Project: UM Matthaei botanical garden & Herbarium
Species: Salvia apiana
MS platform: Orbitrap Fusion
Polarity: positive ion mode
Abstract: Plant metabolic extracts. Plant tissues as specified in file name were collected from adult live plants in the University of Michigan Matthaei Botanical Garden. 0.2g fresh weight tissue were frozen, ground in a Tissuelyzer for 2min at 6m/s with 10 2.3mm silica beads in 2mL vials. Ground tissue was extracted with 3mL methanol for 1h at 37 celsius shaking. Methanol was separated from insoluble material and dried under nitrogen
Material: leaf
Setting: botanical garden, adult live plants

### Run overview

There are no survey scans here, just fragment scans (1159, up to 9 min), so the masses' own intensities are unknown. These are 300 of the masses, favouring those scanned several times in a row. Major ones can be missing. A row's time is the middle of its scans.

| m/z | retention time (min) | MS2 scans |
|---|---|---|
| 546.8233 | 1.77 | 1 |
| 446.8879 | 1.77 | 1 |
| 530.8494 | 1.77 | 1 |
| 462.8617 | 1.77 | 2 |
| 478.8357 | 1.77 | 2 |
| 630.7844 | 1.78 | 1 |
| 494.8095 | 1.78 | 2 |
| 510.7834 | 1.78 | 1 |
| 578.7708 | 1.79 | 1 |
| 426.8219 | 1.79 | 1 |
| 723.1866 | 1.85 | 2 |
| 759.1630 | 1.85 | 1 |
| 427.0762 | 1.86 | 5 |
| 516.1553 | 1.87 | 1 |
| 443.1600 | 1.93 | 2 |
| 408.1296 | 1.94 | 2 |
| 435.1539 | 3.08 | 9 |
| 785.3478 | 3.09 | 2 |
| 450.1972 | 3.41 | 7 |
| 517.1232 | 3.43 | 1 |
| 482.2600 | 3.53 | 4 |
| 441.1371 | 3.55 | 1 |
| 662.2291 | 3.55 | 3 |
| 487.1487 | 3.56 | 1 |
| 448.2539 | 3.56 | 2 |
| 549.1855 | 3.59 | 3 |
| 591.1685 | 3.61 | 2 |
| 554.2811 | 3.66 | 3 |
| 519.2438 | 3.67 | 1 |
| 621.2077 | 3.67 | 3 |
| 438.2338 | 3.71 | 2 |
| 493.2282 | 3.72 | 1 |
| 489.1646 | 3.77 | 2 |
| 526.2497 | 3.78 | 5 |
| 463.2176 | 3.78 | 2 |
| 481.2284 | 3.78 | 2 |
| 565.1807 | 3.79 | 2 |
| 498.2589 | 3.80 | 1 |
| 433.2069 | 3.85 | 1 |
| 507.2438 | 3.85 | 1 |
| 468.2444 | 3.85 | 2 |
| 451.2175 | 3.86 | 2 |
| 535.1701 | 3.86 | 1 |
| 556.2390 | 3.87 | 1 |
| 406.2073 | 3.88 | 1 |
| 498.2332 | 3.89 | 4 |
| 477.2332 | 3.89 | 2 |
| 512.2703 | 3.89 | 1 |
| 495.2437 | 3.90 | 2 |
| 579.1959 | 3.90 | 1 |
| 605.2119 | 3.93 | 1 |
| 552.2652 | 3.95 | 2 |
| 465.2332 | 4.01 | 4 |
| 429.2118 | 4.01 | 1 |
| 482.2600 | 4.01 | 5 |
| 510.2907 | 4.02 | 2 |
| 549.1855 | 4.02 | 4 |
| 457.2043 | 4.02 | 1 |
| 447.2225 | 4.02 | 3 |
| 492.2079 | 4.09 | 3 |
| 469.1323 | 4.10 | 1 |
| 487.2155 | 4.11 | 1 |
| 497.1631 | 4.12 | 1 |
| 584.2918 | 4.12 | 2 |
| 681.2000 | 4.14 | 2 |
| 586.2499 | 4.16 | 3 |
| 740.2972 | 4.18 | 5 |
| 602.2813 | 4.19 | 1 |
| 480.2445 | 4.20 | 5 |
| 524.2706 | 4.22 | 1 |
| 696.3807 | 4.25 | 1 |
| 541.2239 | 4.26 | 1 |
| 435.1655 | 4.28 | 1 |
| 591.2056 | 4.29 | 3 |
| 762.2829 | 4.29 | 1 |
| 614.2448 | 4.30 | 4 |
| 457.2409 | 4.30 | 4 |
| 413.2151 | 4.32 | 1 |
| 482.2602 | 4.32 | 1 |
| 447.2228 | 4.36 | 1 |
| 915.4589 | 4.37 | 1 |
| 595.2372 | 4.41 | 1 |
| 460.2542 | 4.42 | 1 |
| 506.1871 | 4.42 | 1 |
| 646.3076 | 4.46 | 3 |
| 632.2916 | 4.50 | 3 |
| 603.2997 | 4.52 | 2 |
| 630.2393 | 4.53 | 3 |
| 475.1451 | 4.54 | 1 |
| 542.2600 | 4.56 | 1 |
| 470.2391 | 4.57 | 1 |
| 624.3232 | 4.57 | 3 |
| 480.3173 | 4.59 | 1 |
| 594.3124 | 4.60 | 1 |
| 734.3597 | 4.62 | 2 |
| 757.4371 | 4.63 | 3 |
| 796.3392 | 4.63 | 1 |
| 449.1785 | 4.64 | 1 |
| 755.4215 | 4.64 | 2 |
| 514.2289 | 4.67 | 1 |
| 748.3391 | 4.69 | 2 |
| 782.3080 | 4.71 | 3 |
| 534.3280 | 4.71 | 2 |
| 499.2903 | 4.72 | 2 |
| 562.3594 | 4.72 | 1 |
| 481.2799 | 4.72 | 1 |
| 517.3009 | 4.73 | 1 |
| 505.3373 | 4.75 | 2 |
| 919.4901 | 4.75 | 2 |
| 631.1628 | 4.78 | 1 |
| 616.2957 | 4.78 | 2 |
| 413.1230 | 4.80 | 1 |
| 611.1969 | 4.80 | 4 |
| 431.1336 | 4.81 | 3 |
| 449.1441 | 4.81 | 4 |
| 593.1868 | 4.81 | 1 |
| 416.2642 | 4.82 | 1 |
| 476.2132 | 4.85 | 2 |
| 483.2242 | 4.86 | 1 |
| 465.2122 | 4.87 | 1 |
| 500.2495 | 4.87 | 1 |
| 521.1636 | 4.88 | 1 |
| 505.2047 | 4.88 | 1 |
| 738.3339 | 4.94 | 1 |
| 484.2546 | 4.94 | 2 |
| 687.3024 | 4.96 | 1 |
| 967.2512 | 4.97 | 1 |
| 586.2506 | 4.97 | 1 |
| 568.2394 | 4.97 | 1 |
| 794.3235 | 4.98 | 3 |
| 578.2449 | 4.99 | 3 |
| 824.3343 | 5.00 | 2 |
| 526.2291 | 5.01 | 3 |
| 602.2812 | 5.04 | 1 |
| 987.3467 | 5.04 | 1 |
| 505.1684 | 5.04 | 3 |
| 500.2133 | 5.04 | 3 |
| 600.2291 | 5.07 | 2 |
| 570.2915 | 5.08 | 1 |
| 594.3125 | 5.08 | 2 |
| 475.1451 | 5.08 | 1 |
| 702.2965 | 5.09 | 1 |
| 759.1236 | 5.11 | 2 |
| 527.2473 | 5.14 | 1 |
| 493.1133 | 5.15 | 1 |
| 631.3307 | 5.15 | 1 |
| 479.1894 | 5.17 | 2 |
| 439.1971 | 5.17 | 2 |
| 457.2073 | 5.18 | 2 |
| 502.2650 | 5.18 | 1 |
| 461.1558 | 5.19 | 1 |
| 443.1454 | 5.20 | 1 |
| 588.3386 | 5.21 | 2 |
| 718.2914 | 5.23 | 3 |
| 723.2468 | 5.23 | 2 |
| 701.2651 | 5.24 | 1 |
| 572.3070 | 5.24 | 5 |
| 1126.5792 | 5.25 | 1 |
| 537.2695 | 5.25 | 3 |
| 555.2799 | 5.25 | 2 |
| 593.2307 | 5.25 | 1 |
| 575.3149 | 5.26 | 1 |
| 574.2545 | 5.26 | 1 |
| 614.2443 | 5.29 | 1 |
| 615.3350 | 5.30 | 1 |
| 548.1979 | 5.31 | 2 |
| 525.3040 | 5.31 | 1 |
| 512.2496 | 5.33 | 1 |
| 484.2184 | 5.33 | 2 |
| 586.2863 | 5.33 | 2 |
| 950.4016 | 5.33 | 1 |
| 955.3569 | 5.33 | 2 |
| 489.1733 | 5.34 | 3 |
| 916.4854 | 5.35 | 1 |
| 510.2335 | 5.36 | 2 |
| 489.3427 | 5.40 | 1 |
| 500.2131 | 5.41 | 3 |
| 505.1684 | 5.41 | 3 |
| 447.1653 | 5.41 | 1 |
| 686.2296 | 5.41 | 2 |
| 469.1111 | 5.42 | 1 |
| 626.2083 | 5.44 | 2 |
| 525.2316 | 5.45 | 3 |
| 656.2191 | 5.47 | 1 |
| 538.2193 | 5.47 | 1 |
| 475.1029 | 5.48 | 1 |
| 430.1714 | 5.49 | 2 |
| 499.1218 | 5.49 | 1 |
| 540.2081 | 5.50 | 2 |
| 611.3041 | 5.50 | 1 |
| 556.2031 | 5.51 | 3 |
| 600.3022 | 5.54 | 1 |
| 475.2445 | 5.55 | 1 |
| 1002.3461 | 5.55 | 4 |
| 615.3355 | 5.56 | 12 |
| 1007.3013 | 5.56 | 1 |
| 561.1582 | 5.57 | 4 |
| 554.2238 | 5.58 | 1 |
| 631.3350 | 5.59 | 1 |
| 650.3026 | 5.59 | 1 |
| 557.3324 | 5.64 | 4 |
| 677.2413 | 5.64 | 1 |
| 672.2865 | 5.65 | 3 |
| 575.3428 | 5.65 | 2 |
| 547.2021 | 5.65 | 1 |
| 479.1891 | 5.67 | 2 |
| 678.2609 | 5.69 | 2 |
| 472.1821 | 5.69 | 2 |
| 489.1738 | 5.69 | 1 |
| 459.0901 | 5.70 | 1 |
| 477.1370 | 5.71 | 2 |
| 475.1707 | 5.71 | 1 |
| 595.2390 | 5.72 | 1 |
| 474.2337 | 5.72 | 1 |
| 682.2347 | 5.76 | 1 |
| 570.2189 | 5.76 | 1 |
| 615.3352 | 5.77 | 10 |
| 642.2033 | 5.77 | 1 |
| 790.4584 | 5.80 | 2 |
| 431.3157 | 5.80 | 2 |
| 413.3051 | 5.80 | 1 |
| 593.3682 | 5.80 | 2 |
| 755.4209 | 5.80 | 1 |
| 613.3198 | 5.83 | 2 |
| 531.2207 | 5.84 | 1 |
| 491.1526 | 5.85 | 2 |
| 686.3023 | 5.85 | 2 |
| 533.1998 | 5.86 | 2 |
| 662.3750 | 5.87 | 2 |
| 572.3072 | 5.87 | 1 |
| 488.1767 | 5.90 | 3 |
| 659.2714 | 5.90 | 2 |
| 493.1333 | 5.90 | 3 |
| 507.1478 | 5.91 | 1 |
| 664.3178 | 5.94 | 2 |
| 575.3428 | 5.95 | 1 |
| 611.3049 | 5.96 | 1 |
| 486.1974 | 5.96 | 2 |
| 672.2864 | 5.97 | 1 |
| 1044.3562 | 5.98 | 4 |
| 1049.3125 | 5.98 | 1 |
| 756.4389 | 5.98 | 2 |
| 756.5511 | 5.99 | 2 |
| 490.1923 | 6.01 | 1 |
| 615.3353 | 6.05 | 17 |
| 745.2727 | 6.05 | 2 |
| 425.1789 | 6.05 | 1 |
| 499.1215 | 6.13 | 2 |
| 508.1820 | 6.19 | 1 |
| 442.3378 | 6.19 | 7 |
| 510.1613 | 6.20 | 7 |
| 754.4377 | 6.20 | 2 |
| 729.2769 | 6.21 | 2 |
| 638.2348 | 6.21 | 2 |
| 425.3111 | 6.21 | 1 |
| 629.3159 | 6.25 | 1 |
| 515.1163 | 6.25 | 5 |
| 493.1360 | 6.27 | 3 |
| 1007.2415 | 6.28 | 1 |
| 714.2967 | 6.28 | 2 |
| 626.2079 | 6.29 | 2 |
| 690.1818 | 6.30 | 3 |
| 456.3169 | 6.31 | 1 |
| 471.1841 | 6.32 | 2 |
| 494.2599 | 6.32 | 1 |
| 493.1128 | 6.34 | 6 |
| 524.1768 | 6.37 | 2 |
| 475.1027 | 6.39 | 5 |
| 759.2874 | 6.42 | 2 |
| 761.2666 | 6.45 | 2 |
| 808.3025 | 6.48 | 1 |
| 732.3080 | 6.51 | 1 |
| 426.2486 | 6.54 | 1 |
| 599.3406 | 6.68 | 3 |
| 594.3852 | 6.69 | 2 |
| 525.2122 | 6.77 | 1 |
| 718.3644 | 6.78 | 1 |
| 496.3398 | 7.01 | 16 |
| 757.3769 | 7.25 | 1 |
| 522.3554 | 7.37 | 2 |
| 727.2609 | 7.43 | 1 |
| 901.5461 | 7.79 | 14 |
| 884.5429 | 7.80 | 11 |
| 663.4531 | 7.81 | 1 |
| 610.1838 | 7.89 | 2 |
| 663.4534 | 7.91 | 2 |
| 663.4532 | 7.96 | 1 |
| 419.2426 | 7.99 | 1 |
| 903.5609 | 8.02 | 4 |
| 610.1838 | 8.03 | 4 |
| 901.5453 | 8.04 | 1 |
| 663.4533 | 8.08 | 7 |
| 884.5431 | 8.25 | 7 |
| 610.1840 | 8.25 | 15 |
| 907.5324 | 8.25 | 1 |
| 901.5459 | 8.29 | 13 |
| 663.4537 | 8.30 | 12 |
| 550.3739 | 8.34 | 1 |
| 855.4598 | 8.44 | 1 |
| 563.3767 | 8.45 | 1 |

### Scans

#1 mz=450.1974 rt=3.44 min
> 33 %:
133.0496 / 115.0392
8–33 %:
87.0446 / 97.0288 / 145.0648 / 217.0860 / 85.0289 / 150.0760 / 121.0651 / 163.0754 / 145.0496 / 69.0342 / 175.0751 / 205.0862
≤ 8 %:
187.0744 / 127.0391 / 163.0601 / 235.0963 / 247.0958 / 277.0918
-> osmanthuside H, OCC1(O)COC(OCC2OC(OCCc3ccc(O)cc3)C(O)C(O)C2O)C1O or a close isomer (C19H28O11, [M+NH4]+).
Peak assignments:
  235.0963 C13H15O4+
  217.0860 C13H13O3+
  205.0862 C12H13O3+
  175.0751 C11H11O2+
  163.0754 C10H11O2+
  163.0601 C6H11O5+
  150.0760 C5H12NO4+
  145.0648 C10H9O+
  145.0496 C6H9O4+
  133.0496 C5H9O4+
  127.0391 C6H7O3+
  121.0651 C8H9O+
  115.0392 C5H7O3+
  97.0288 C5H5O2+
  87.0446 C4H7O2+
  85.0289 C4H5O2+
  69.0342 C4H5O+

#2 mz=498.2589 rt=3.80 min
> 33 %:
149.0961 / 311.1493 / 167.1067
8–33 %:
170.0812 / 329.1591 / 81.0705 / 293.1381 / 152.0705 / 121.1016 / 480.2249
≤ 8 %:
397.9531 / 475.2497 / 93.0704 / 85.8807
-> [M+H]+ of C27H35N3O6; a weak lead is Di-feruloyl-spermidine, COc1cc(C=CC(=O)NCCCCNCCCNC(=O)C=Cc2ccc(O)c(OC)c2)ccc1O or something close to it. This scan alone may not settle the call.
Peak assignments:
  329.1591 C14H23N3O6+•
  311.1493 C16H23O6+
  293.1381 C16H21O5+
  170.0812 C8H12NO3+
  167.1067 C10H15O2+
  152.0705 C8H10NO2+
  149.0961 C10H13O+
  121.1016 C9H13+
  81.0705 C6H9+
Chance of each structure for C27H35N3O6 [M+H]+:
  Di-feruloyl-spermidine, COc1cc(C=CC(=O)NCCCCNCCCNC(=O)C=Cc2ccc(O)c(OC)c2)ccc1O: 23%
  COc1cc(C=CC(=O)NCCCN(CCCCN)C(=O)C=Cc2ccc(O)c(OC)c2)ccc1O: 8%
  COc1cc(C=CC(=O)NCCCCN(CCCN)C(=O)C=Cc2ccc(O)c(OC)c2)ccc1O: 6%
  not listed: 63%

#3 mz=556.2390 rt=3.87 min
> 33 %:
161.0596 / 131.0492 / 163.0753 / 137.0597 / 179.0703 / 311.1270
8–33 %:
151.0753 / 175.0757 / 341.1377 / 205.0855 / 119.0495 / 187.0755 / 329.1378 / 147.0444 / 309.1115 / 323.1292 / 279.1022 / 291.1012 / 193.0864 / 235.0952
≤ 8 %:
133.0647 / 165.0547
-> [M+NH4]+ of C26H34O12; a weak lead is COc1cc(C(OC2OC(CO)C(O)C(O)C2O)C(CO)Oc2ccc(C=CCO)cc2OC)ccc1O or something close to it.
Peak assignments:
  329.1378 C19H21O5+
  291.1012 C19H15O3+
  279.1022 C18H15O3+
  205.0855 C12H13O3+
  193.0864 C11H13O3+
  187.0755 C12H11O2+
  179.0703 C10H11O3+
  175.0757 C11H11O2+
  165.0547 C9H9O3+
  163.0753 C10H11O2+
  161.0596 C10H9O2+
  151.0753 C9H11O2+
  147.0444 C9H7O2+
  137.0597 C8H9O2+
  133.0647 C9H9O+
  131.0492 C9H7O+
  119.0495 C8H7O+

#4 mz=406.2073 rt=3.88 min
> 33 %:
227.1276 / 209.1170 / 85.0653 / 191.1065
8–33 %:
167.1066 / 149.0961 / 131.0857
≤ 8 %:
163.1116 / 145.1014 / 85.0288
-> 12:4+3O fatty acyl hexoside, C18H28O9, [M+NH4]+, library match (level 2). SMILES O=C(O)CC1CCC(=O)C1CC=CCCOC1OC(CO)C(O)C(O)C1O No standard was run, so an isomer is possible.
Peak assignments:
  227.1276 C12H19O4+
  209.1170 C12H17O3+
  191.1065 C12H15O2+
  167.1066 C10H15O2+
  163.1116 C11H15O+
  149.0961 C10H13O+
  145.1014 C11H13+
  131.0857 C10H11+
  85.0653 C5H9O+
  85.0288 C4H5O2+

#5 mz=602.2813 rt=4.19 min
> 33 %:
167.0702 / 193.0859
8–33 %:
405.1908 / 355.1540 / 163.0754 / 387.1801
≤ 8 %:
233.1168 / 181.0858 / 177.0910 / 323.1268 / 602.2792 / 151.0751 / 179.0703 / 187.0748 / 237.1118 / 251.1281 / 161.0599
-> [M+NH4]+ of C28H40O13; a weak lead is COc1cc(CC(CO)C(COC2OC(CO)C(O)C(O)C2O)Cc2cc(OC)c(O)c(OC)c2)cc(OC)c1O or something close to it.
Peak assignments:
  602.2792 C28H44NO13+ (precursor)
  405.1908 C22H29O7+
  323.1268 C20H19O4+
  237.1118 C13H17O4+
  233.1168 C14H17O3+
  193.0859 C11H13O3+
  187.0748 C12H11O2+
  181.0858 C10H13O3+
  179.0703 C10H11O3+
  177.0910 C11H13O2+
  167.0702 C9H11O3+
  163.0754 C10H11O2+
  151.0751 C9H11O2+
Chance of each structure for C28H40O13 [M+NH4]+:
  COc1cc(CC(CO)C(COC2OC(CO)C(O)C(O)C2O)Cc2cc(OC)c(O)c(OC)c2)cc(OC)c1O: 23%
  COCC(Cc1cc(OC)c(O)c(OC)c1)C(COC1OC(CO)C(O)C(O)C1O)Cc1cc(O)c(O)c(OC)c1: 4%
  COc1cc(CC(CO)C(CO)Cc2cc(OC)c(OC3OC(CO)C(O)C(O)C3O)c(OC)c2)cc(OC)c1O: 3%
  not listed: 70%

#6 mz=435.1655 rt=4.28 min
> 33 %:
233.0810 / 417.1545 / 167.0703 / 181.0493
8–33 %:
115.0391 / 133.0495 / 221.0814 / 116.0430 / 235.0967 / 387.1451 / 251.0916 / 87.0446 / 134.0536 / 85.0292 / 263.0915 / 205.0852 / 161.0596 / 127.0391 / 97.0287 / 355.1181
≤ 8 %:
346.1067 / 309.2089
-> Tentatively Ciwujiatone, COc1cc(C(=O)C2COC(c3cc(OC)c(O)c(OC)c3)C2CO)cc(OC)c1O (C22H26O9, [M+H]+). Class: Furanoid lignans.
Peak assignments:
  417.1545 C22H25O8+ loss of H2O
  387.1451 C21H23O7+ loss of CH4O2
  355.1181 C20H19O6+
  263.0915 C14H15O5+
  251.0916 C13H15O5+
  235.0967 C13H15O4+
  233.0810 C13H13O4+
  221.0814 C12H13O4+
  205.0852 C12H13O3+
  181.0493 C9H9O4+
  167.0703 C9H11O3+
  161.0596 C10H9O2+
  133.0495 C5H9O4+
  127.0391 C6H7O3+
  115.0391 C5H7O3+
  97.0287 C5H5O2+
  87.0446 C4H7O2+
  85.0292 C4H5O2+
Chance of each structure for C22H26O9 [M+H]+:
  Ciwujiatone, COc1cc(C(=O)C2COC(c3cc(OC)c(O)c(OC)c3)C2CO)cc(OC)c1O: 55%
  not listed: 45%

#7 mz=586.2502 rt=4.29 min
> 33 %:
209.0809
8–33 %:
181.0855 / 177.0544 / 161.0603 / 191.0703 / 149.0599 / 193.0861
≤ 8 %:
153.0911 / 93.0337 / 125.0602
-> [M+NH4]+ of C27H36O13; a weak lead is Citrusin B, COc1cc(C(O)C(CO)Oc2c(OC)cc(C=CCO)cc2OC)ccc1OC1OC(CO)C(O)C(O)C1O or something close to it.
Peak assignments:
  209.0809 C11H13O4+
  193.0861 C11H13O3+
  191.0703 C11H11O3+
  181.0855 C10H13O3+
  177.0544 C10H9O3+
  161.0603 C10H9O2+
  153.0911 C9H13O2+
  149.0599 C9H9O2+
  93.0337 C6H5O+
Chance of each structure for C27H36O13 [M+NH4]+:
  Citrusin B, COc1cc(C(O)C(CO)Oc2c(OC)cc(C=CCO)cc2OC)ccc1OC1OC(CO)C(O)C(O)C1O: 30%
  Guaiacylglycerol beta-sinapyl ether 7-O-glucoside, COc1cc(C(OC2OC(CO)C(O)C(O)C2O)C(CO)Oc2c(OC)cc(C=CCO)cc2OC)ccc1O: 11%
  COc1cc(C(O)C(CO)Oc2c(OC)cc(C=CCOC3OC(CO)C(O)C(O)C3O)cc2OC)ccc1O: 3%
  not listed: 56%

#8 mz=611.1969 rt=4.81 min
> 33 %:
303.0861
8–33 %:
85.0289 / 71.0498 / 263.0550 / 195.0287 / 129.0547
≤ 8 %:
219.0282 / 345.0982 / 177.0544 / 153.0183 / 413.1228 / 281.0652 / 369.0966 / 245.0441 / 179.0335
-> Neutral formula C28H34O15 ([M+H]+); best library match Neohesperidin, SMILES COc1ccc(C2CC(=O)c3c(O)cc(OC4OC(CO)C(O)C(O)C4OC4OC(C)C(O)C(O)C4O)cc3O2)cc1O. The isomer Hesperidin (COc1ccc(C2CC(=O)c3c(O)cc(OC4OC(COC5OC(C)C(O)C(O)C5O)C(O)C(O)C4O)cc3O2)cc1O) fits about as well.
Peak assignments:
  413.1228 C22H21O8+
  369.0966 C20H17O7+
  345.0982 C18H17O7+
  303.0861 C16H15O6+
  281.0652 C13H13O7+
  263.0550 C13H11O6+
  245.0441 C13H9O5+
  219.0282 C11H7O5+
  195.0287 C9H7O5+
  179.0335 C9H7O4+
  177.0544 C10H9O3+
  153.0183 C7H5O4+
  129.0547 C6H9O3+
  85.0289 C4H5O2+
  71.0498 C4H7O+

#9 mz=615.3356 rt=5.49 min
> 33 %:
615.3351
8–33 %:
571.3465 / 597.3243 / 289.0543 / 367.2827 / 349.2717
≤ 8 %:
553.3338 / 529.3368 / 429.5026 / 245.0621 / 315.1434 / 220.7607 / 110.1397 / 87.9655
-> C29H52NaO12+; most likely C29H52O12 as [M+Na]+. No structure assigned.
Peak assignments:
  615.3351 C29H52NaO12+ (precursor)
  597.3243 C29H50NaO11+ loss of H2O
  571.3465 C28H52NaO10+ loss of CO2
  553.3338 C28H50NaO9+ loss of CH2O3
  349.2717 C20H38NaO3+
  315.1434 C15H23O7+
  245.0621 C8H14NaO7+

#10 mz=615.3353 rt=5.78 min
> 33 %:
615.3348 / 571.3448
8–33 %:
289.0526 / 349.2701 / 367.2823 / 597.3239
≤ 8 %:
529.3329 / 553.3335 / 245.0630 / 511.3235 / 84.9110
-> C29H52NaO12+; most likely C29H52O12 as [M+Na]+. No structure assigned.
Peak assignments:
  615.3348 C29H52NaO12+ (precursor)
  597.3239 C29H50NaO11+ loss of H2O
  571.3448 C28H52NaO10+ loss of CO2
  553.3335 C28H50NaO9+ loss of CH2O3
  529.3329 C26H50NaO9+ loss of C3H2O3
  511.3235 C26H48NaO8+
  367.2823 C20H40NaO4+
  349.2701 C20H38NaO3+
  289.0526 C9H14NaO9+
  245.0630 C8H14NaO7+

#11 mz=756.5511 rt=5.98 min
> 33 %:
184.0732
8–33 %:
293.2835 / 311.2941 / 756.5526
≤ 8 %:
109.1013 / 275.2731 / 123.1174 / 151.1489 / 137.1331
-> phosphatidylcholine; PC 34:3; C42H78NO8P; [M+H]+.
Peak assignments:
  756.5526 C42H79NO8P+ (precursor)
  311.2941 C20H39O2+
  293.2835 C20H37O+
  275.2731 C20H35+
  184.0732 C5H15NO4P+
  109.1013 C8H13+

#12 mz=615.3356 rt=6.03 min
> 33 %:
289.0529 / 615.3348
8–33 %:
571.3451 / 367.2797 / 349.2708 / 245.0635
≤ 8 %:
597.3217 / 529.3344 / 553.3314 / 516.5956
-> C29H52NaO12+; most likely C29H52O12 as [M+Na]+. No structure assigned.
Peak assignments:
  615.3348 C29H52NaO12+ (precursor)
  597.3217 C29H50NaO11+ loss of H2O
  571.3451 C28H52NaO10+ loss of CO2
  529.3344 C26H50NaO9+ loss of C3H2O3
  349.2708 C20H38NaO3+
  289.0529 C9H14NaO9+
  245.0635 C8H14NaO7+

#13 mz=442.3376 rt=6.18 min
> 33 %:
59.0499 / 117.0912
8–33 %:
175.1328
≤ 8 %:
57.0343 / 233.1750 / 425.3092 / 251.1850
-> Likely PPG (7), CC(O)COC(C)COC(C)COC(C)COC(C)COC(C)COC(C)CO (C21H44O8, [M+NH4]+).
Peak assignments:
  425.3092 C21H45O8+ loss of NH3
  233.1750 C12H25O4+
  175.1328 C9H19O3+
  117.0912 C6H13O2+
  59.0499 C3H7O+
  57.0343 C3H5O+
Chance of each structure for C21H44O8 [M+NH4]+:
  PPG (7), CC(O)COC(C)COC(C)COC(C)COC(C)COC(C)COC(C)CO: 86%
  CC(O)COCC(C)OCC(C)OCC(C)OCC(C)OCC(C)OCC(C)O: 3%
  not listed: 11%

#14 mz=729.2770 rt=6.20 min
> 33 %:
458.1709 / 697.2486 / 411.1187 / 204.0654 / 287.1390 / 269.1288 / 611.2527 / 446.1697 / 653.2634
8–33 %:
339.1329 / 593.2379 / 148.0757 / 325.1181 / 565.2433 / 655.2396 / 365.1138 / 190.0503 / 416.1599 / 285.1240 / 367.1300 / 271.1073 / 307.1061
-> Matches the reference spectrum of Sao-PxB. Formula C38H40N4O11, ion [M+H]+, structure C=CC1=C(C)C(=Cc2[nH]c(C3c4[nH]c(Cc5[nH]c(C=O)c(C)c5CCOC(=O)CC(=O)O)c(C)c4C(=O)C3C(=O)OC)c(CCC(=O)O)c2C)NC1=O.
Peak assignments:
  697.2486 C37H37N4O10+ loss of CH4O
  655.2396 C35H35N4O9+ loss of C3H6O2
  653.2634 C36H37N4O8+ loss of C2H4O3
  611.2527 C34H35N4O7+
  458.1709 C26H24N3O5+
  446.1697 C25H24N3O5+
  416.1599 C24H22N3O4+
  411.1187 C21H19N2O7+
  367.1300 C20H19N2O5+
  365.1138 C20H17N2O5+
  339.1329 C19H19N2O4+
  325.1181 C18H17N2O4+
  307.1061 C15H17NO6+•
  287.1390 C16H19N2O3+
  285.1240 C16H17N2O3+
  271.1073 C15H15N2O3+
  269.1288 C16H17N2O2+
  204.0654 C11H10NO3+
  190.0503 C10H8NO3+
  148.0757 C9H10NO+

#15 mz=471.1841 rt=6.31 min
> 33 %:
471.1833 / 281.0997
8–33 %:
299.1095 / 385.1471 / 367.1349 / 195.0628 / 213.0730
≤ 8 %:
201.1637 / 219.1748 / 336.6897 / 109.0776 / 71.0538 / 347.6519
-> Likely CC(O)CC(=O)OC(C)CC(=O)OC(C)CC(=O)OC(C)CC(=O)OC(C)CC(=O)O (C20H32O11, [M+Na]+).
Peak assignments:
  471.1833 C20H32NaO11+ (precursor)
  385.1471 C16H26NaO9+ loss of C4H6O2
  367.1349 C16H24NaO8+
  299.1095 C12H20NaO7+
  281.0997 C12H18NaO6+
  219.1748 C15H23O+
  213.0730 C8H14NaO5+
  201.1637 C15H21+
  195.0628 C8H12NaO4+
Chance of each structure for C20H32O11 [M+Na]+:
  CC(O)CC(=O)OC(C)CC(=O)OC(C)CC(=O)OC(C)CC(=O)OC(C)CC(=O)O: 78%
  not listed: 22%

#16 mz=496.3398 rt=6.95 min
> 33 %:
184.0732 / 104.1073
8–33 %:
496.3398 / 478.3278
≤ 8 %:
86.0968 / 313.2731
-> Fragments are those of a lysophosphatidylcholine. Mass fits LPC 16:0, C24H50NO7P, as [M+H]+.
Peak assignments:
  496.3398 C24H51NO7P+ (precursor)
  478.3278 C24H49NO6P+ loss of H2O
  184.0732 C5H15NO4P+
  104.1073 C5H14NO+
  86.0968 C5H12N+

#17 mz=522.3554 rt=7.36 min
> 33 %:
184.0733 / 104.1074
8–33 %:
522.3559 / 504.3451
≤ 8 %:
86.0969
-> Level 3: LPC 18:1 | C26H52NO7P | [M+H]+.
Peak assignments:
  522.3559 C26H53NO7P+ (precursor)
  504.3451 C26H51NO6P+ loss of H2O
  184.0733 C5H15NO4P+
  104.1074 C5H14NO+
  86.0969 C5H12N+

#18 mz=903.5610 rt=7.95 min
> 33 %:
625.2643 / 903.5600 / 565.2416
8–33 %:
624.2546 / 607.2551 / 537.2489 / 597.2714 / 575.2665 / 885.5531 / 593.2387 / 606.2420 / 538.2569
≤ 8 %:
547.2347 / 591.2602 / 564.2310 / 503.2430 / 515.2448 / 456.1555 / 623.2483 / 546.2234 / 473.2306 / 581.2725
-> [M+H]+ of C55H74N4O7; a weak lead is C=Cc1c(C)c2cc3nc(c4c5nc(cc6[nH]c(cc1[nH]2)c(C)c6CC)C(C)=C5C(=O)OC4(O)C(=O)OC)C(CCC(=O)OCC=C(C)CCCC(C)CCCC(C)CCCC(C)C)C3C or something close to it.
Peak assignments:
  903.5600 C55H75N4O7+ (precursor)
  885.5531 C55H73N4O6+ loss of H2O
  625.2643 C35H37N4O7+
  623.2483 C35H35N4O7+
  607.2551 C35H35N4O6+
  597.2714 C34H37N4O6+
  593.2387 C34H33N4O6+
  591.2602 C35H35N4O5+
  575.2665 C35H35N4O4+
  547.2347 C33H31N4O4+
  537.2489 C32H33N4O4+
  456.1555 C26H22N3O5+

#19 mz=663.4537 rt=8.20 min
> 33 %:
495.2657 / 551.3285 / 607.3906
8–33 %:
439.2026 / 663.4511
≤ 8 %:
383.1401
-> Putatively Tris(2,4-di-tert-butylphenyl)phosphate (C42H63O4P, [M+H]+): c1(C(C)(C)C)cc(C(C)(C)C)ccc1OP(=O)(Oc1ccc(C(C)(C)C)cc1C(C)(C)C)Oc1ccc(C(C)(C)C)cc1C(C)(C)C A positional isomer or stereoisomer could give the same spectrum.
Peak assignments:
  663.4511 C42H64O4P+ (precursor)
  607.3906 C38H56O4P+ loss of C4H8
  551.3285 C34H48O4P+
  495.2657 C30H40O4P+
  439.2026 C26H32O4P+
  383.1401 C22H24O4P+

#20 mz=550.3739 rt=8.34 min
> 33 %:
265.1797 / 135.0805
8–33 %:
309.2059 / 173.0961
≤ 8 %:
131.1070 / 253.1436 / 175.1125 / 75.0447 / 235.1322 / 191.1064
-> Tentatively CCCCOCCOCC(O)COc1ccc(C(C)(C)c2ccc(OCC(O)COCCCC)cc2)cc1 (C31H48O7, [M+NH4]+).
Peak assignments:
  309.2059 C18H29O4+
  265.1797 C16H25O3+
  253.1436 C14H21O4+
  175.1125 C12H15O+
  173.0961 C12H13O+
  135.0805 C9H11O+
  131.1070 C7H15O2+
Chance of each structure for C31H48O7 [M+NH4]+:
  CCCCOCCOCC(O)COc1ccc(C(C)(C)c2ccc(OCC(O)COCCCC)cc2)cc1: 65%
  CC(C)COCCOCC(O)COc1ccc(C(C)(C)c2ccc(OCC(O)COCC(C)C)cc2)cc1 (in silico): 3%
  not listed: 32%

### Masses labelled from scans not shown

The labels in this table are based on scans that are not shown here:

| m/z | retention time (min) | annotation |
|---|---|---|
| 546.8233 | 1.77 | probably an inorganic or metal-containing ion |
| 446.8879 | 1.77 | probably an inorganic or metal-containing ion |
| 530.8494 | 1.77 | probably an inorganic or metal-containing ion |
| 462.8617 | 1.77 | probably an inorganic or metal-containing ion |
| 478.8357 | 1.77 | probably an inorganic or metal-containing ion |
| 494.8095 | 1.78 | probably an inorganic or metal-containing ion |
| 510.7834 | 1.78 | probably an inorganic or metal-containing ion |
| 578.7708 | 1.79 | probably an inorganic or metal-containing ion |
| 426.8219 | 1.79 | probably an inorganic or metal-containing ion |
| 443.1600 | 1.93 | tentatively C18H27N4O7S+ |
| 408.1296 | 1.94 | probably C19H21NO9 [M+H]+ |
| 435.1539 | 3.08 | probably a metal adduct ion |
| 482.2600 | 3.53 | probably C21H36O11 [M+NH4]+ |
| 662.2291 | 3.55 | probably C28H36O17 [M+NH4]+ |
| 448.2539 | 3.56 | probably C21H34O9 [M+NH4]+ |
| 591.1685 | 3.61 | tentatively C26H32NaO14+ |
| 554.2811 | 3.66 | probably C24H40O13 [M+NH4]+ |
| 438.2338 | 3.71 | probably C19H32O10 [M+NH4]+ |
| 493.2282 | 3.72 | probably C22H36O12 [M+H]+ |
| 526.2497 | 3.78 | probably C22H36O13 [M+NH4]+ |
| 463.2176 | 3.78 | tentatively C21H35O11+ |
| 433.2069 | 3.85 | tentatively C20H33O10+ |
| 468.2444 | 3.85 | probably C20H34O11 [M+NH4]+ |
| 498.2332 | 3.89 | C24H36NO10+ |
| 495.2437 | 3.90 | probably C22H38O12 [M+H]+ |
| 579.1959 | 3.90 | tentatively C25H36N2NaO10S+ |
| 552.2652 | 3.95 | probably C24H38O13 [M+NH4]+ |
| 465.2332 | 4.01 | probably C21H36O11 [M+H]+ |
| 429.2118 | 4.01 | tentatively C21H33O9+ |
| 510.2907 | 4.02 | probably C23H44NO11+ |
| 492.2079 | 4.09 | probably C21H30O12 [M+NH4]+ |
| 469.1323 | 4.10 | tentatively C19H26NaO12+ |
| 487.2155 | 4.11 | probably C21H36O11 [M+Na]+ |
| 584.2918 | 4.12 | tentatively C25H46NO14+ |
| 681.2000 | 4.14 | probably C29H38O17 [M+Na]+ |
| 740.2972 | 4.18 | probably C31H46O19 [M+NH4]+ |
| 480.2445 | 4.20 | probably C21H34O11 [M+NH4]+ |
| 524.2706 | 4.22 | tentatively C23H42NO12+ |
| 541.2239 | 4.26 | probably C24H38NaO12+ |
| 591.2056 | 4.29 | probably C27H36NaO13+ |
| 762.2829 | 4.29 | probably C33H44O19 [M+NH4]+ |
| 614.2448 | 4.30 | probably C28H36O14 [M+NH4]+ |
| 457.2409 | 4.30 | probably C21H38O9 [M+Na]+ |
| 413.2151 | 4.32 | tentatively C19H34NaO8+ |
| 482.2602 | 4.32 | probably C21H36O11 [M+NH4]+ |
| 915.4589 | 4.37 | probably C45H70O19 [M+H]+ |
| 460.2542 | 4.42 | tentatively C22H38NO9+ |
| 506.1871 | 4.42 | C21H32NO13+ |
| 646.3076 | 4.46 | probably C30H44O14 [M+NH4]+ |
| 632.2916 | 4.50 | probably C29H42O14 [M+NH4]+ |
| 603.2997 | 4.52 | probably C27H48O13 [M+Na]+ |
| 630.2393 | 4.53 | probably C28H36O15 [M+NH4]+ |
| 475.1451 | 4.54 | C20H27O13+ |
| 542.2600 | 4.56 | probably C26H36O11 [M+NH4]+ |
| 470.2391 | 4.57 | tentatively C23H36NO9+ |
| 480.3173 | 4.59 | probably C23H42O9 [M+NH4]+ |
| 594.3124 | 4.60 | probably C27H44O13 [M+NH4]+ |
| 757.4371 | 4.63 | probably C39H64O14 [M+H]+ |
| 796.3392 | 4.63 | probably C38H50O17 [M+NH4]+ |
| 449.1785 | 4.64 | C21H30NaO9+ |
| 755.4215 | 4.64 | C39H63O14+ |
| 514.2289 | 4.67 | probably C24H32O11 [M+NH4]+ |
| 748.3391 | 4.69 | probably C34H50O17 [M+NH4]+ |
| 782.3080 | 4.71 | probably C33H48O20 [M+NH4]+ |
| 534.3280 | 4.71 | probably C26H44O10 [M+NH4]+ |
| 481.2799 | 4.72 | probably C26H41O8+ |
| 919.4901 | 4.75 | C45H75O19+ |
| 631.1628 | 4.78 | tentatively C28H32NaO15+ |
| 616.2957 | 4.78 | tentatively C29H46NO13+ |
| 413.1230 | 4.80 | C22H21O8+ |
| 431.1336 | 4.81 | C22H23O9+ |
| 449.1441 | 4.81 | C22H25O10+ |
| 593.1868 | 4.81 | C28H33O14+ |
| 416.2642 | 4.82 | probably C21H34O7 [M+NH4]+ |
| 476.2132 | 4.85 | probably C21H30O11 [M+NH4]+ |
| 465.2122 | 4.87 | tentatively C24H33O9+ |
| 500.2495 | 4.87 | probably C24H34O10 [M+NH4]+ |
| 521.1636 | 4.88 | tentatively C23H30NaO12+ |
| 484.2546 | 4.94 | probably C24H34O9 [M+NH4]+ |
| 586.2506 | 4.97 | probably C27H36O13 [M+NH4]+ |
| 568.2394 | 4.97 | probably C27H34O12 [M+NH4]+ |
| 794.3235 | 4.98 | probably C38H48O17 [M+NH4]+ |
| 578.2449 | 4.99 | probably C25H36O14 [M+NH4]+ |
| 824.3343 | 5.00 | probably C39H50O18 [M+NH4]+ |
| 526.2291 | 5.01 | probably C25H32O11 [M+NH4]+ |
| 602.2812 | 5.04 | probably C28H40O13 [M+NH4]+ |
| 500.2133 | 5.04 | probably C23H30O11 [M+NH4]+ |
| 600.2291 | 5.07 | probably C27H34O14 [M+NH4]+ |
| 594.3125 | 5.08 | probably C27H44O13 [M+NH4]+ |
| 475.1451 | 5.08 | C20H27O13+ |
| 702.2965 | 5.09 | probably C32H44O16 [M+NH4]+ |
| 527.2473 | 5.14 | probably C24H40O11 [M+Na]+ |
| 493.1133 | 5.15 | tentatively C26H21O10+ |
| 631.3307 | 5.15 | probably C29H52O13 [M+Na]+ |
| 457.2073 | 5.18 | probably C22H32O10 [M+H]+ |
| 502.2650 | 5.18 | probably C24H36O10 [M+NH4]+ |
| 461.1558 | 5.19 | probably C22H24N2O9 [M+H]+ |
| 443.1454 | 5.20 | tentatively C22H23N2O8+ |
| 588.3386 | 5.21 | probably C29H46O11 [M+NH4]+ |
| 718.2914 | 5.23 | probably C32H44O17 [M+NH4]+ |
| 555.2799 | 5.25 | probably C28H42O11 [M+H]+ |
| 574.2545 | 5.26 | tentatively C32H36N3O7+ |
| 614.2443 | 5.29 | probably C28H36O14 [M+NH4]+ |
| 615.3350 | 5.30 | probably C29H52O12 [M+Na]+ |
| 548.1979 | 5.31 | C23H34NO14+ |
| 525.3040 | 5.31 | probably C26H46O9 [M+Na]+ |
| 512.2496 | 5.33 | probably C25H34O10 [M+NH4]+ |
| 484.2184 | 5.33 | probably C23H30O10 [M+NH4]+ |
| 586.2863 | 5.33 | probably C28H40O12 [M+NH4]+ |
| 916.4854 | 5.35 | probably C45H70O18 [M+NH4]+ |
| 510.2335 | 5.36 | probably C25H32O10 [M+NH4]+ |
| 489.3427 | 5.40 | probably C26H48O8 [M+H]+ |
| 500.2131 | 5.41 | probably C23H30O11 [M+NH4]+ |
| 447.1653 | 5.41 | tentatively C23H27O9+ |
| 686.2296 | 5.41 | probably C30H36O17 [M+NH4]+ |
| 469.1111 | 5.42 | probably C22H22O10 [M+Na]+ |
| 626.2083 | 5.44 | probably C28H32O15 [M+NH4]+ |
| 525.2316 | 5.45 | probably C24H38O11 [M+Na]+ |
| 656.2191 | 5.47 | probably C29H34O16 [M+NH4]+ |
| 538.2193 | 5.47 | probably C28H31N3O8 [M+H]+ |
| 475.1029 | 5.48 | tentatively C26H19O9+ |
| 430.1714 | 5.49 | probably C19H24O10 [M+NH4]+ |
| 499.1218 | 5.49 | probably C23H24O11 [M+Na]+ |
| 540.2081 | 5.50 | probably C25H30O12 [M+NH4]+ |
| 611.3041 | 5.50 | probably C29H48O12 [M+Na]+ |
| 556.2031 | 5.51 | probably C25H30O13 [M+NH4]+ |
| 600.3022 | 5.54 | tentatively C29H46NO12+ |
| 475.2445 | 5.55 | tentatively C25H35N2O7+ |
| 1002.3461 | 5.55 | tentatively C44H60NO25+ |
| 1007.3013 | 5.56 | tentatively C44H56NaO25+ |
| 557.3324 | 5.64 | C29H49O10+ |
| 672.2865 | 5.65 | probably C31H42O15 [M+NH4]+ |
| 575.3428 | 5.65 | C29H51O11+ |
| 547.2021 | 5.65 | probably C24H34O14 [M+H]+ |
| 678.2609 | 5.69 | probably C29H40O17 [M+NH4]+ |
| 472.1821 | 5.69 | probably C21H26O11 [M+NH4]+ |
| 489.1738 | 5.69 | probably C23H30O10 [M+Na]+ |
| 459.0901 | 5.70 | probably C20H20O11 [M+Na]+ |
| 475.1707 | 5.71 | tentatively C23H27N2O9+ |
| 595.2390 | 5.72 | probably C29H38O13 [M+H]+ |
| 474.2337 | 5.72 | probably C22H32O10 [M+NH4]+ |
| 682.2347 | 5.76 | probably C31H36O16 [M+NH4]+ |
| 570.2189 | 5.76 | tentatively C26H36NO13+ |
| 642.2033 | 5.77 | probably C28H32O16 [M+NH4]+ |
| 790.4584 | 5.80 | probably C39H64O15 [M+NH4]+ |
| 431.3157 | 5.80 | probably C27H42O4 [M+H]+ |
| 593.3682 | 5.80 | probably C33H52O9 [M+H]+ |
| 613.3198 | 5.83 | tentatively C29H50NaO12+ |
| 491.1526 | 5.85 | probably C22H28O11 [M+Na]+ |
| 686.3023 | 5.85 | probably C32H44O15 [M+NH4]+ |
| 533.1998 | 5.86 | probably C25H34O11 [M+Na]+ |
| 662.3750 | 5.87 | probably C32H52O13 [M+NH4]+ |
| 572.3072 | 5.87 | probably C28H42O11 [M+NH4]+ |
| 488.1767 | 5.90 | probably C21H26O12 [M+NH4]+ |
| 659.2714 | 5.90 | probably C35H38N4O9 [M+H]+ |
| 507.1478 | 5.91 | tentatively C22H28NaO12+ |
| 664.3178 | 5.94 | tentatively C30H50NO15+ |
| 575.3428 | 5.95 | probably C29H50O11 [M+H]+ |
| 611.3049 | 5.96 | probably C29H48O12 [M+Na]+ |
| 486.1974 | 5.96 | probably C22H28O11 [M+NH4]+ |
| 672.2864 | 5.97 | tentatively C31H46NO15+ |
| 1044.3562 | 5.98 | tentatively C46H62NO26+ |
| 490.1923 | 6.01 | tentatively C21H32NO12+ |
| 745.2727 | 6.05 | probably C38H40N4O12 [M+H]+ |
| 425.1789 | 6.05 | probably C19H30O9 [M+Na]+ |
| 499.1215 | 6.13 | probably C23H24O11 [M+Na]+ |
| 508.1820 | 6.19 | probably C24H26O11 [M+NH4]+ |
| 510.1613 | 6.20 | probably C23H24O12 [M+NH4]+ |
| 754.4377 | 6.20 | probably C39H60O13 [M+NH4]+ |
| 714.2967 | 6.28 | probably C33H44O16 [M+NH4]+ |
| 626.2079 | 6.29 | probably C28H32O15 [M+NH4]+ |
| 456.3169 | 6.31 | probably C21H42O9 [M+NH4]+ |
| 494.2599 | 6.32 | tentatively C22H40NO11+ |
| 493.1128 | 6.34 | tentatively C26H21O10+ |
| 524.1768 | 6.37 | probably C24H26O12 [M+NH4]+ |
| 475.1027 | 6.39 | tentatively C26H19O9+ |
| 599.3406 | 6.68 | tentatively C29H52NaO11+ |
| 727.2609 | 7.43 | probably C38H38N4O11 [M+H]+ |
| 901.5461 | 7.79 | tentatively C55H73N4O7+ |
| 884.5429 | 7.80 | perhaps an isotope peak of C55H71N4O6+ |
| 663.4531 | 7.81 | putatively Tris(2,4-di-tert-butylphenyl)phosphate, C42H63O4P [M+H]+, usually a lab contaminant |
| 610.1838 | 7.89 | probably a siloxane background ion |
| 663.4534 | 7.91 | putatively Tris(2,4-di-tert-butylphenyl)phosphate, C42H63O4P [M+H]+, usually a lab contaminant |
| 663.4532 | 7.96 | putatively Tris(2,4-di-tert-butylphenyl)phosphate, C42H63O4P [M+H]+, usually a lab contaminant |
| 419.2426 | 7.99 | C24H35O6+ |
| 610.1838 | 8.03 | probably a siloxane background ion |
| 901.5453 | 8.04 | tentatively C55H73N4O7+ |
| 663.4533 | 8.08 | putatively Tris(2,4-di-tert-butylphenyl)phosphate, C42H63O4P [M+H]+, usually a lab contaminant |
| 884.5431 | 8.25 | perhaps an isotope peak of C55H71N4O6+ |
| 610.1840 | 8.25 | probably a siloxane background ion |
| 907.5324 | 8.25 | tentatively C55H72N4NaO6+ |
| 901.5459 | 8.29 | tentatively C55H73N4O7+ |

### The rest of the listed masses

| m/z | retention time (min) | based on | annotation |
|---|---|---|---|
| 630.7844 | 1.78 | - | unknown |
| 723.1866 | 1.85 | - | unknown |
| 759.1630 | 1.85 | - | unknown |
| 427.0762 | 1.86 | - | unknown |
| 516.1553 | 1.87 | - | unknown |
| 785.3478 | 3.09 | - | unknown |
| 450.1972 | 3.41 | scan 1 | osmanthuside H or an isomer, C19H28O11 [M+NH4]+ |
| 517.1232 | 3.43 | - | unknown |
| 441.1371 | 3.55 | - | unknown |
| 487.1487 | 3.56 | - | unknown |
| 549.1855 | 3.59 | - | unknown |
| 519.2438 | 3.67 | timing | probably [M+H-H2O]+ of the molecule that gives 554.2811 (C24H40O13) |
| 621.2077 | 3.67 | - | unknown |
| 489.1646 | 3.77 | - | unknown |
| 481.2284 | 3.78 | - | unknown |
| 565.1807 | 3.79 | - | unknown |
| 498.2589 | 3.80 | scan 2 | tentatively Di-feruloyl-spermidine or an isomer, C27H35N3O6 [M+H]+ |
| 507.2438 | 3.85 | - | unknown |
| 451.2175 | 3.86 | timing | probably [M+H]+ of the molecule that gives 468.2444 (C20H34O11) |
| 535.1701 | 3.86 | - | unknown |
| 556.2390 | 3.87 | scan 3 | tentatively COc1cc(C(OC2OC(CO)C(O)C(O)C2O)C(CO)Oc2ccc(C=CCO)cc2OC)ccc1O or an isomer, C26H34O12 [M+NH4]+ |
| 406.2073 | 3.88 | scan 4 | putatively 12:4+3O fatty acyl hexoside or an isomer, C18H28O9 [M+NH4]+ |
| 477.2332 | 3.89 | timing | probably [M+H-H2O]+ of the molecule that gives 495.2437 (C22H38O12) |
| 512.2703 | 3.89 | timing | probably [M+NH4]+ of the molecule that gives 495.2437 (C22H38O12) |
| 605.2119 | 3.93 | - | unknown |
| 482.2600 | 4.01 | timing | probably [M+NH4]+ of the molecule that gives 465.2332 (C21H36O11) |
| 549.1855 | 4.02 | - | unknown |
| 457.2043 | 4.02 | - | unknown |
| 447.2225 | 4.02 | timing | probably [M+H-H2O]+ of the molecule that gives 465.2332 (C21H36O11) |
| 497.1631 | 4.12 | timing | probably [M+Na]+ of the molecule that gives 492.2079 (C21H30O12) |
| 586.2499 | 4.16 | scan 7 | tentatively Citrusin B or an isomer, C27H36O13 [M+NH4]+ |
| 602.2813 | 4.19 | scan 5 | tentatively COc1cc(CC(CO)C(COC2OC(CO)C(O)C(O)C2O)Cc2cc(OC)c(O)c(OC)c2)cc(OC)c1O or an isomer, C28H40O13 [M+NH4]+ |
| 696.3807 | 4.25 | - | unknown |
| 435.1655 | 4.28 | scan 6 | tentatively Ciwujiatone, C22H26O9 [M+H]+ |
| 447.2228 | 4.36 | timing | probably [M+H-H2O]+ of the molecule that gives 482.2602 (C21H36O11) |
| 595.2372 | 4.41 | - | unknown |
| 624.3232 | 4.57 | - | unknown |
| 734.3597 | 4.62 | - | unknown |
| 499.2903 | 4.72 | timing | probably [M+H-H2O]+ of the molecule that gives 534.3280 (C26H44O10) |
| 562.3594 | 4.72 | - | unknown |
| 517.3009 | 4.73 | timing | probably [M+H]+ of the molecule that gives 534.3280 (C26H44O10) |
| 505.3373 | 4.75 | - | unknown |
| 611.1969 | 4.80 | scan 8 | putatively Neohesperidin or an isomer, C28H34O15 [M+H]+ |
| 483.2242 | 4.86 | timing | probably [M+H]+ of the molecule that gives 500.2495 (C24H34O10) |
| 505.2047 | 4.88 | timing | probably [M+Na]+ of the molecule that gives 500.2495 (C24H34O10) |
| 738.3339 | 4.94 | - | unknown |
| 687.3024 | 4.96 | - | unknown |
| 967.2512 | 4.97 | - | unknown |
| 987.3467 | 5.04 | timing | probably [2M+Na]+ of the molecule that gives 500.2133 (C23H30O11) |
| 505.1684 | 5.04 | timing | probably [M+Na]+ of the molecule that gives 500.2133 (C23H30O11) |
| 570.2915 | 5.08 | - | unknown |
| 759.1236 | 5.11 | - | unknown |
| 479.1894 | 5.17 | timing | probably [M+Na]+ of the molecule that gives 457.2073 (C22H32O10) |
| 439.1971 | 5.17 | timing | probably [M+H-H2O]+ of the molecule that gives 457.2073 (C22H32O10) |
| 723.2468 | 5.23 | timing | probably [M+Na]+ of the molecule that gives 718.2914 (C32H44O17) |
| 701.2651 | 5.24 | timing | probably [M+H]+ of the molecule that gives 718.2914 (C32H44O17) |
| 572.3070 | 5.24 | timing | probably [M+NH4]+ of the molecule that gives 555.2799 (C28H42O11) |
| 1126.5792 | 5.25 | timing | probably [2M+NH4]+ of the molecule that gives 555.2799 (C28H42O11) |
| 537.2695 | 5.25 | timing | probably [M+H-H2O]+ of the molecule that gives 555.2799 (C28H42O11) |
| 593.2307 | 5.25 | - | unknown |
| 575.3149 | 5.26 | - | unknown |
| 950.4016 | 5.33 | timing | probably [2M+NH4]+ of the molecule that gives 484.2184 (C23H30O10) |
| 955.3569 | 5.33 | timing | probably [2M+Na]+ of the molecule that gives 484.2184 (C23H30O10) |
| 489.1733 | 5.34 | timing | probably [M+Na]+ of the molecule that gives 484.2184 (C23H30O10) |
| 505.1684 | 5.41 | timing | probably [M+Na]+ of the molecule that gives 500.2131 (C23H30O11) |
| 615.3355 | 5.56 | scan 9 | probably C29H52O12 [M+Na]+ |
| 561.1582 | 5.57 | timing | probably [M+Na]+ of the molecule that gives 556.2031 (C25H30O13) |
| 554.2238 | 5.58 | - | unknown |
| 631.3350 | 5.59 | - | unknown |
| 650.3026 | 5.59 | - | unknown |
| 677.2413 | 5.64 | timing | probably [M+Na]+ of the molecule that gives 672.2865 (C31H42O15) |
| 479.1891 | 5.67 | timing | probably [M+Na]+ of the molecule that gives 474.2337 (C22H32O10) |
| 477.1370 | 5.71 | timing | probably [M+Na]+ of the molecule that gives 472.1821 (C21H26O11) |
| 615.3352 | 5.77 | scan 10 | probably C29H52O12 [M+Na]+ |
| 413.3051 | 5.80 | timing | probably [M+H-H2O]+ of the molecule that gives 431.3157 (C27H42O4) |
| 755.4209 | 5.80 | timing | probably [M+H-H2O]+ of the molecule that gives 790.4584 (C39H64O15) |
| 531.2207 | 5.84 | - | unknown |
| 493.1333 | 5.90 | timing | probably [M+Na]+ of the molecule that gives 488.1767 (C21H26O12) |
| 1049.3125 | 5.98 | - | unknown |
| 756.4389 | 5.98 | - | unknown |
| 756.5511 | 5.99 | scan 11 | PC 34:3, C42H78NO8P [M+H]+ |
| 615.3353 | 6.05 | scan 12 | probably C29H52O12 [M+Na]+ |
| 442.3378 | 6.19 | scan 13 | likely PPG (7), C21H44O8 [M+NH4]+, usually a lab contaminant |
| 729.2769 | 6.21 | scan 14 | putatively Sao-PxB, C38H40N4O11 [M+H]+ |
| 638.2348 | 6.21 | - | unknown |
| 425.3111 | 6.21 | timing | probably [M+H]+ of the molecule that gives 442.3378 (likely PPG (7)), usually a lab contaminant |
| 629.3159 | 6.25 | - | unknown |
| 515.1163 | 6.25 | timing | probably [M+Na]+ of the molecule that gives 510.1613 (C23H24O12) |
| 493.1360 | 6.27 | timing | probably [M+H]+ of the molecule that gives 510.1613 (C23H24O12) |
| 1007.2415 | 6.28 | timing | probably [2M+Na]+ of the molecule that gives 510.1613 (C23H24O12) |
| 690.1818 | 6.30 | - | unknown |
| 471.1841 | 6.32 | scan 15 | likely CC(O)CC(=O)OC(C)CC(=O)OC(C)CC(=O)OC(C)CC(=O)OC(C)CC(=O)O, C20H32O11 [M+Na]+ |
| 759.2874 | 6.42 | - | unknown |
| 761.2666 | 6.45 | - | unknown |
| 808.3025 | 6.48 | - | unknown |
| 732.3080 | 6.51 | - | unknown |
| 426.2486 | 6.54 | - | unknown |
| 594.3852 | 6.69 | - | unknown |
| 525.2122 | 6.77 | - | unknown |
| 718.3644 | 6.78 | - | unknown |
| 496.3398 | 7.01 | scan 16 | LPC 16:0, C24H50NO7P [M+H]+ |
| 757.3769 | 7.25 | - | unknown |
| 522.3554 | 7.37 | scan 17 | LPC 18:1, C26H52NO7P [M+H]+ |
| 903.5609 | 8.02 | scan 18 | tentatively C=Cc1c(C)c2cc3nc(c4c5nc(cc6[nH]c(cc1[nH]2)c(C)c6CC)C(C)=C5C(=O)OC4(O)C(=O)OC)C(CCC(=O)OCC=C(C)CCCC(C)CCCC(C)CCCC(C)C)C3C or an isomer, C55H74N4O7 [M+H]+ |
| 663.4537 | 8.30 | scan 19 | putatively Tris(2,4-di-tert-butylphenyl)phosphate, C42H63O4P [M+H]+, usually a lab contaminant |
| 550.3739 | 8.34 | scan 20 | tentatively CCCCOCCOCC(O)COc1ccc(C(C)(C)c2ccc(OCC(O)COCCCC)cc2)cc1, C31H48O7 [M+NH4]+, usually a lab contaminant |
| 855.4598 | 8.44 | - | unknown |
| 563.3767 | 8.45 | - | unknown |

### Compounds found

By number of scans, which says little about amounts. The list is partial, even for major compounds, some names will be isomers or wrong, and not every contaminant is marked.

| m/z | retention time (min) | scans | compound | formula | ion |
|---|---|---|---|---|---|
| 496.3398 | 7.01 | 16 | LPC 16:0 | C24H50NO7P | [M+H]+ |
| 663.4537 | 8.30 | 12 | putatively Tris(2,4-di-tert-butylphenyl)phosphate, usually a lab contaminant | C42H63O4P | [M+H]+ |
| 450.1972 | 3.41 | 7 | osmanthuside H or an isomer | C19H28O11 | [M+NH4]+ |
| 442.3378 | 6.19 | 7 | likely PPG (7), usually a lab contaminant | C21H44O8 | [M+NH4]+ |
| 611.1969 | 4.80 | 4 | putatively Neohesperidin or an isomer | C28H34O15 | [M+H]+ |
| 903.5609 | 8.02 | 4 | tentatively C=Cc1c(C)c2cc3nc(c4c5nc(cc6[nH]c(cc1[nH]2)c(C)c6CC)C(C)=C5C(=O)OC4(O)C(=O)OC)C(CCC(=O)OCC=C(C)CCCC(C)CCCC(C)CCCC(C)C)C3C or an isomer | C55H74N4O7 | [M+H]+ |
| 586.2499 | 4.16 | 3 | tentatively Citrusin B or an isomer | C27H36O13 | [M+NH4]+ |
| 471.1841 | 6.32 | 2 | likely CC(O)CC(=O)OC(C)CC(=O)OC(C)CC(=O)OC(C)CC(=O)OC(C)CC(=O)O | C20H32O11 | [M+Na]+ |
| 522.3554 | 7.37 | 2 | LPC 18:1 | C26H52NO7P | [M+H]+ |
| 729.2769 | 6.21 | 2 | putatively Sao-PxB | C38H40N4O11 | [M+H]+ |
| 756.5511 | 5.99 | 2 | PC 34:3 | C42H78NO8P | [M+H]+ |
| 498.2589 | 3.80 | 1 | tentatively Di-feruloyl-spermidine or an isomer | C27H35N3O6 | [M+H]+ |
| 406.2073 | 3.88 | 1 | putatively 12:4+3O fatty acyl hexoside or an isomer | C18H28O9 | [M+NH4]+ |
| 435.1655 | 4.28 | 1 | tentatively Ciwujiatone | C22H26O9 | [M+H]+ |
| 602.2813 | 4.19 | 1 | tentatively COc1cc(CC(CO)C(COC2OC(CO)C(O)C(O)C2O)Cc2cc(OC)c(O)c(OC)c2)cc(OC)c1O or an isomer | C28H40O13 | [M+NH4]+ |
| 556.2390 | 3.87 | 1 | tentatively COc1cc(C(OC2OC(CO)C(O)C(O)C2O)C(CO)Oc2ccc(C=CCO)cc2OC)ccc1O or an isomer | C26H34O12 | [M+NH4]+ |
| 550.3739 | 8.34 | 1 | tentatively CCCCOCCOCC(O)COc1ccc(C(C)(C)c2ccc(OCC(O)COCCCC)cc2)cc1, usually a lab contaminant | C31H48O7 | [M+NH4]+ |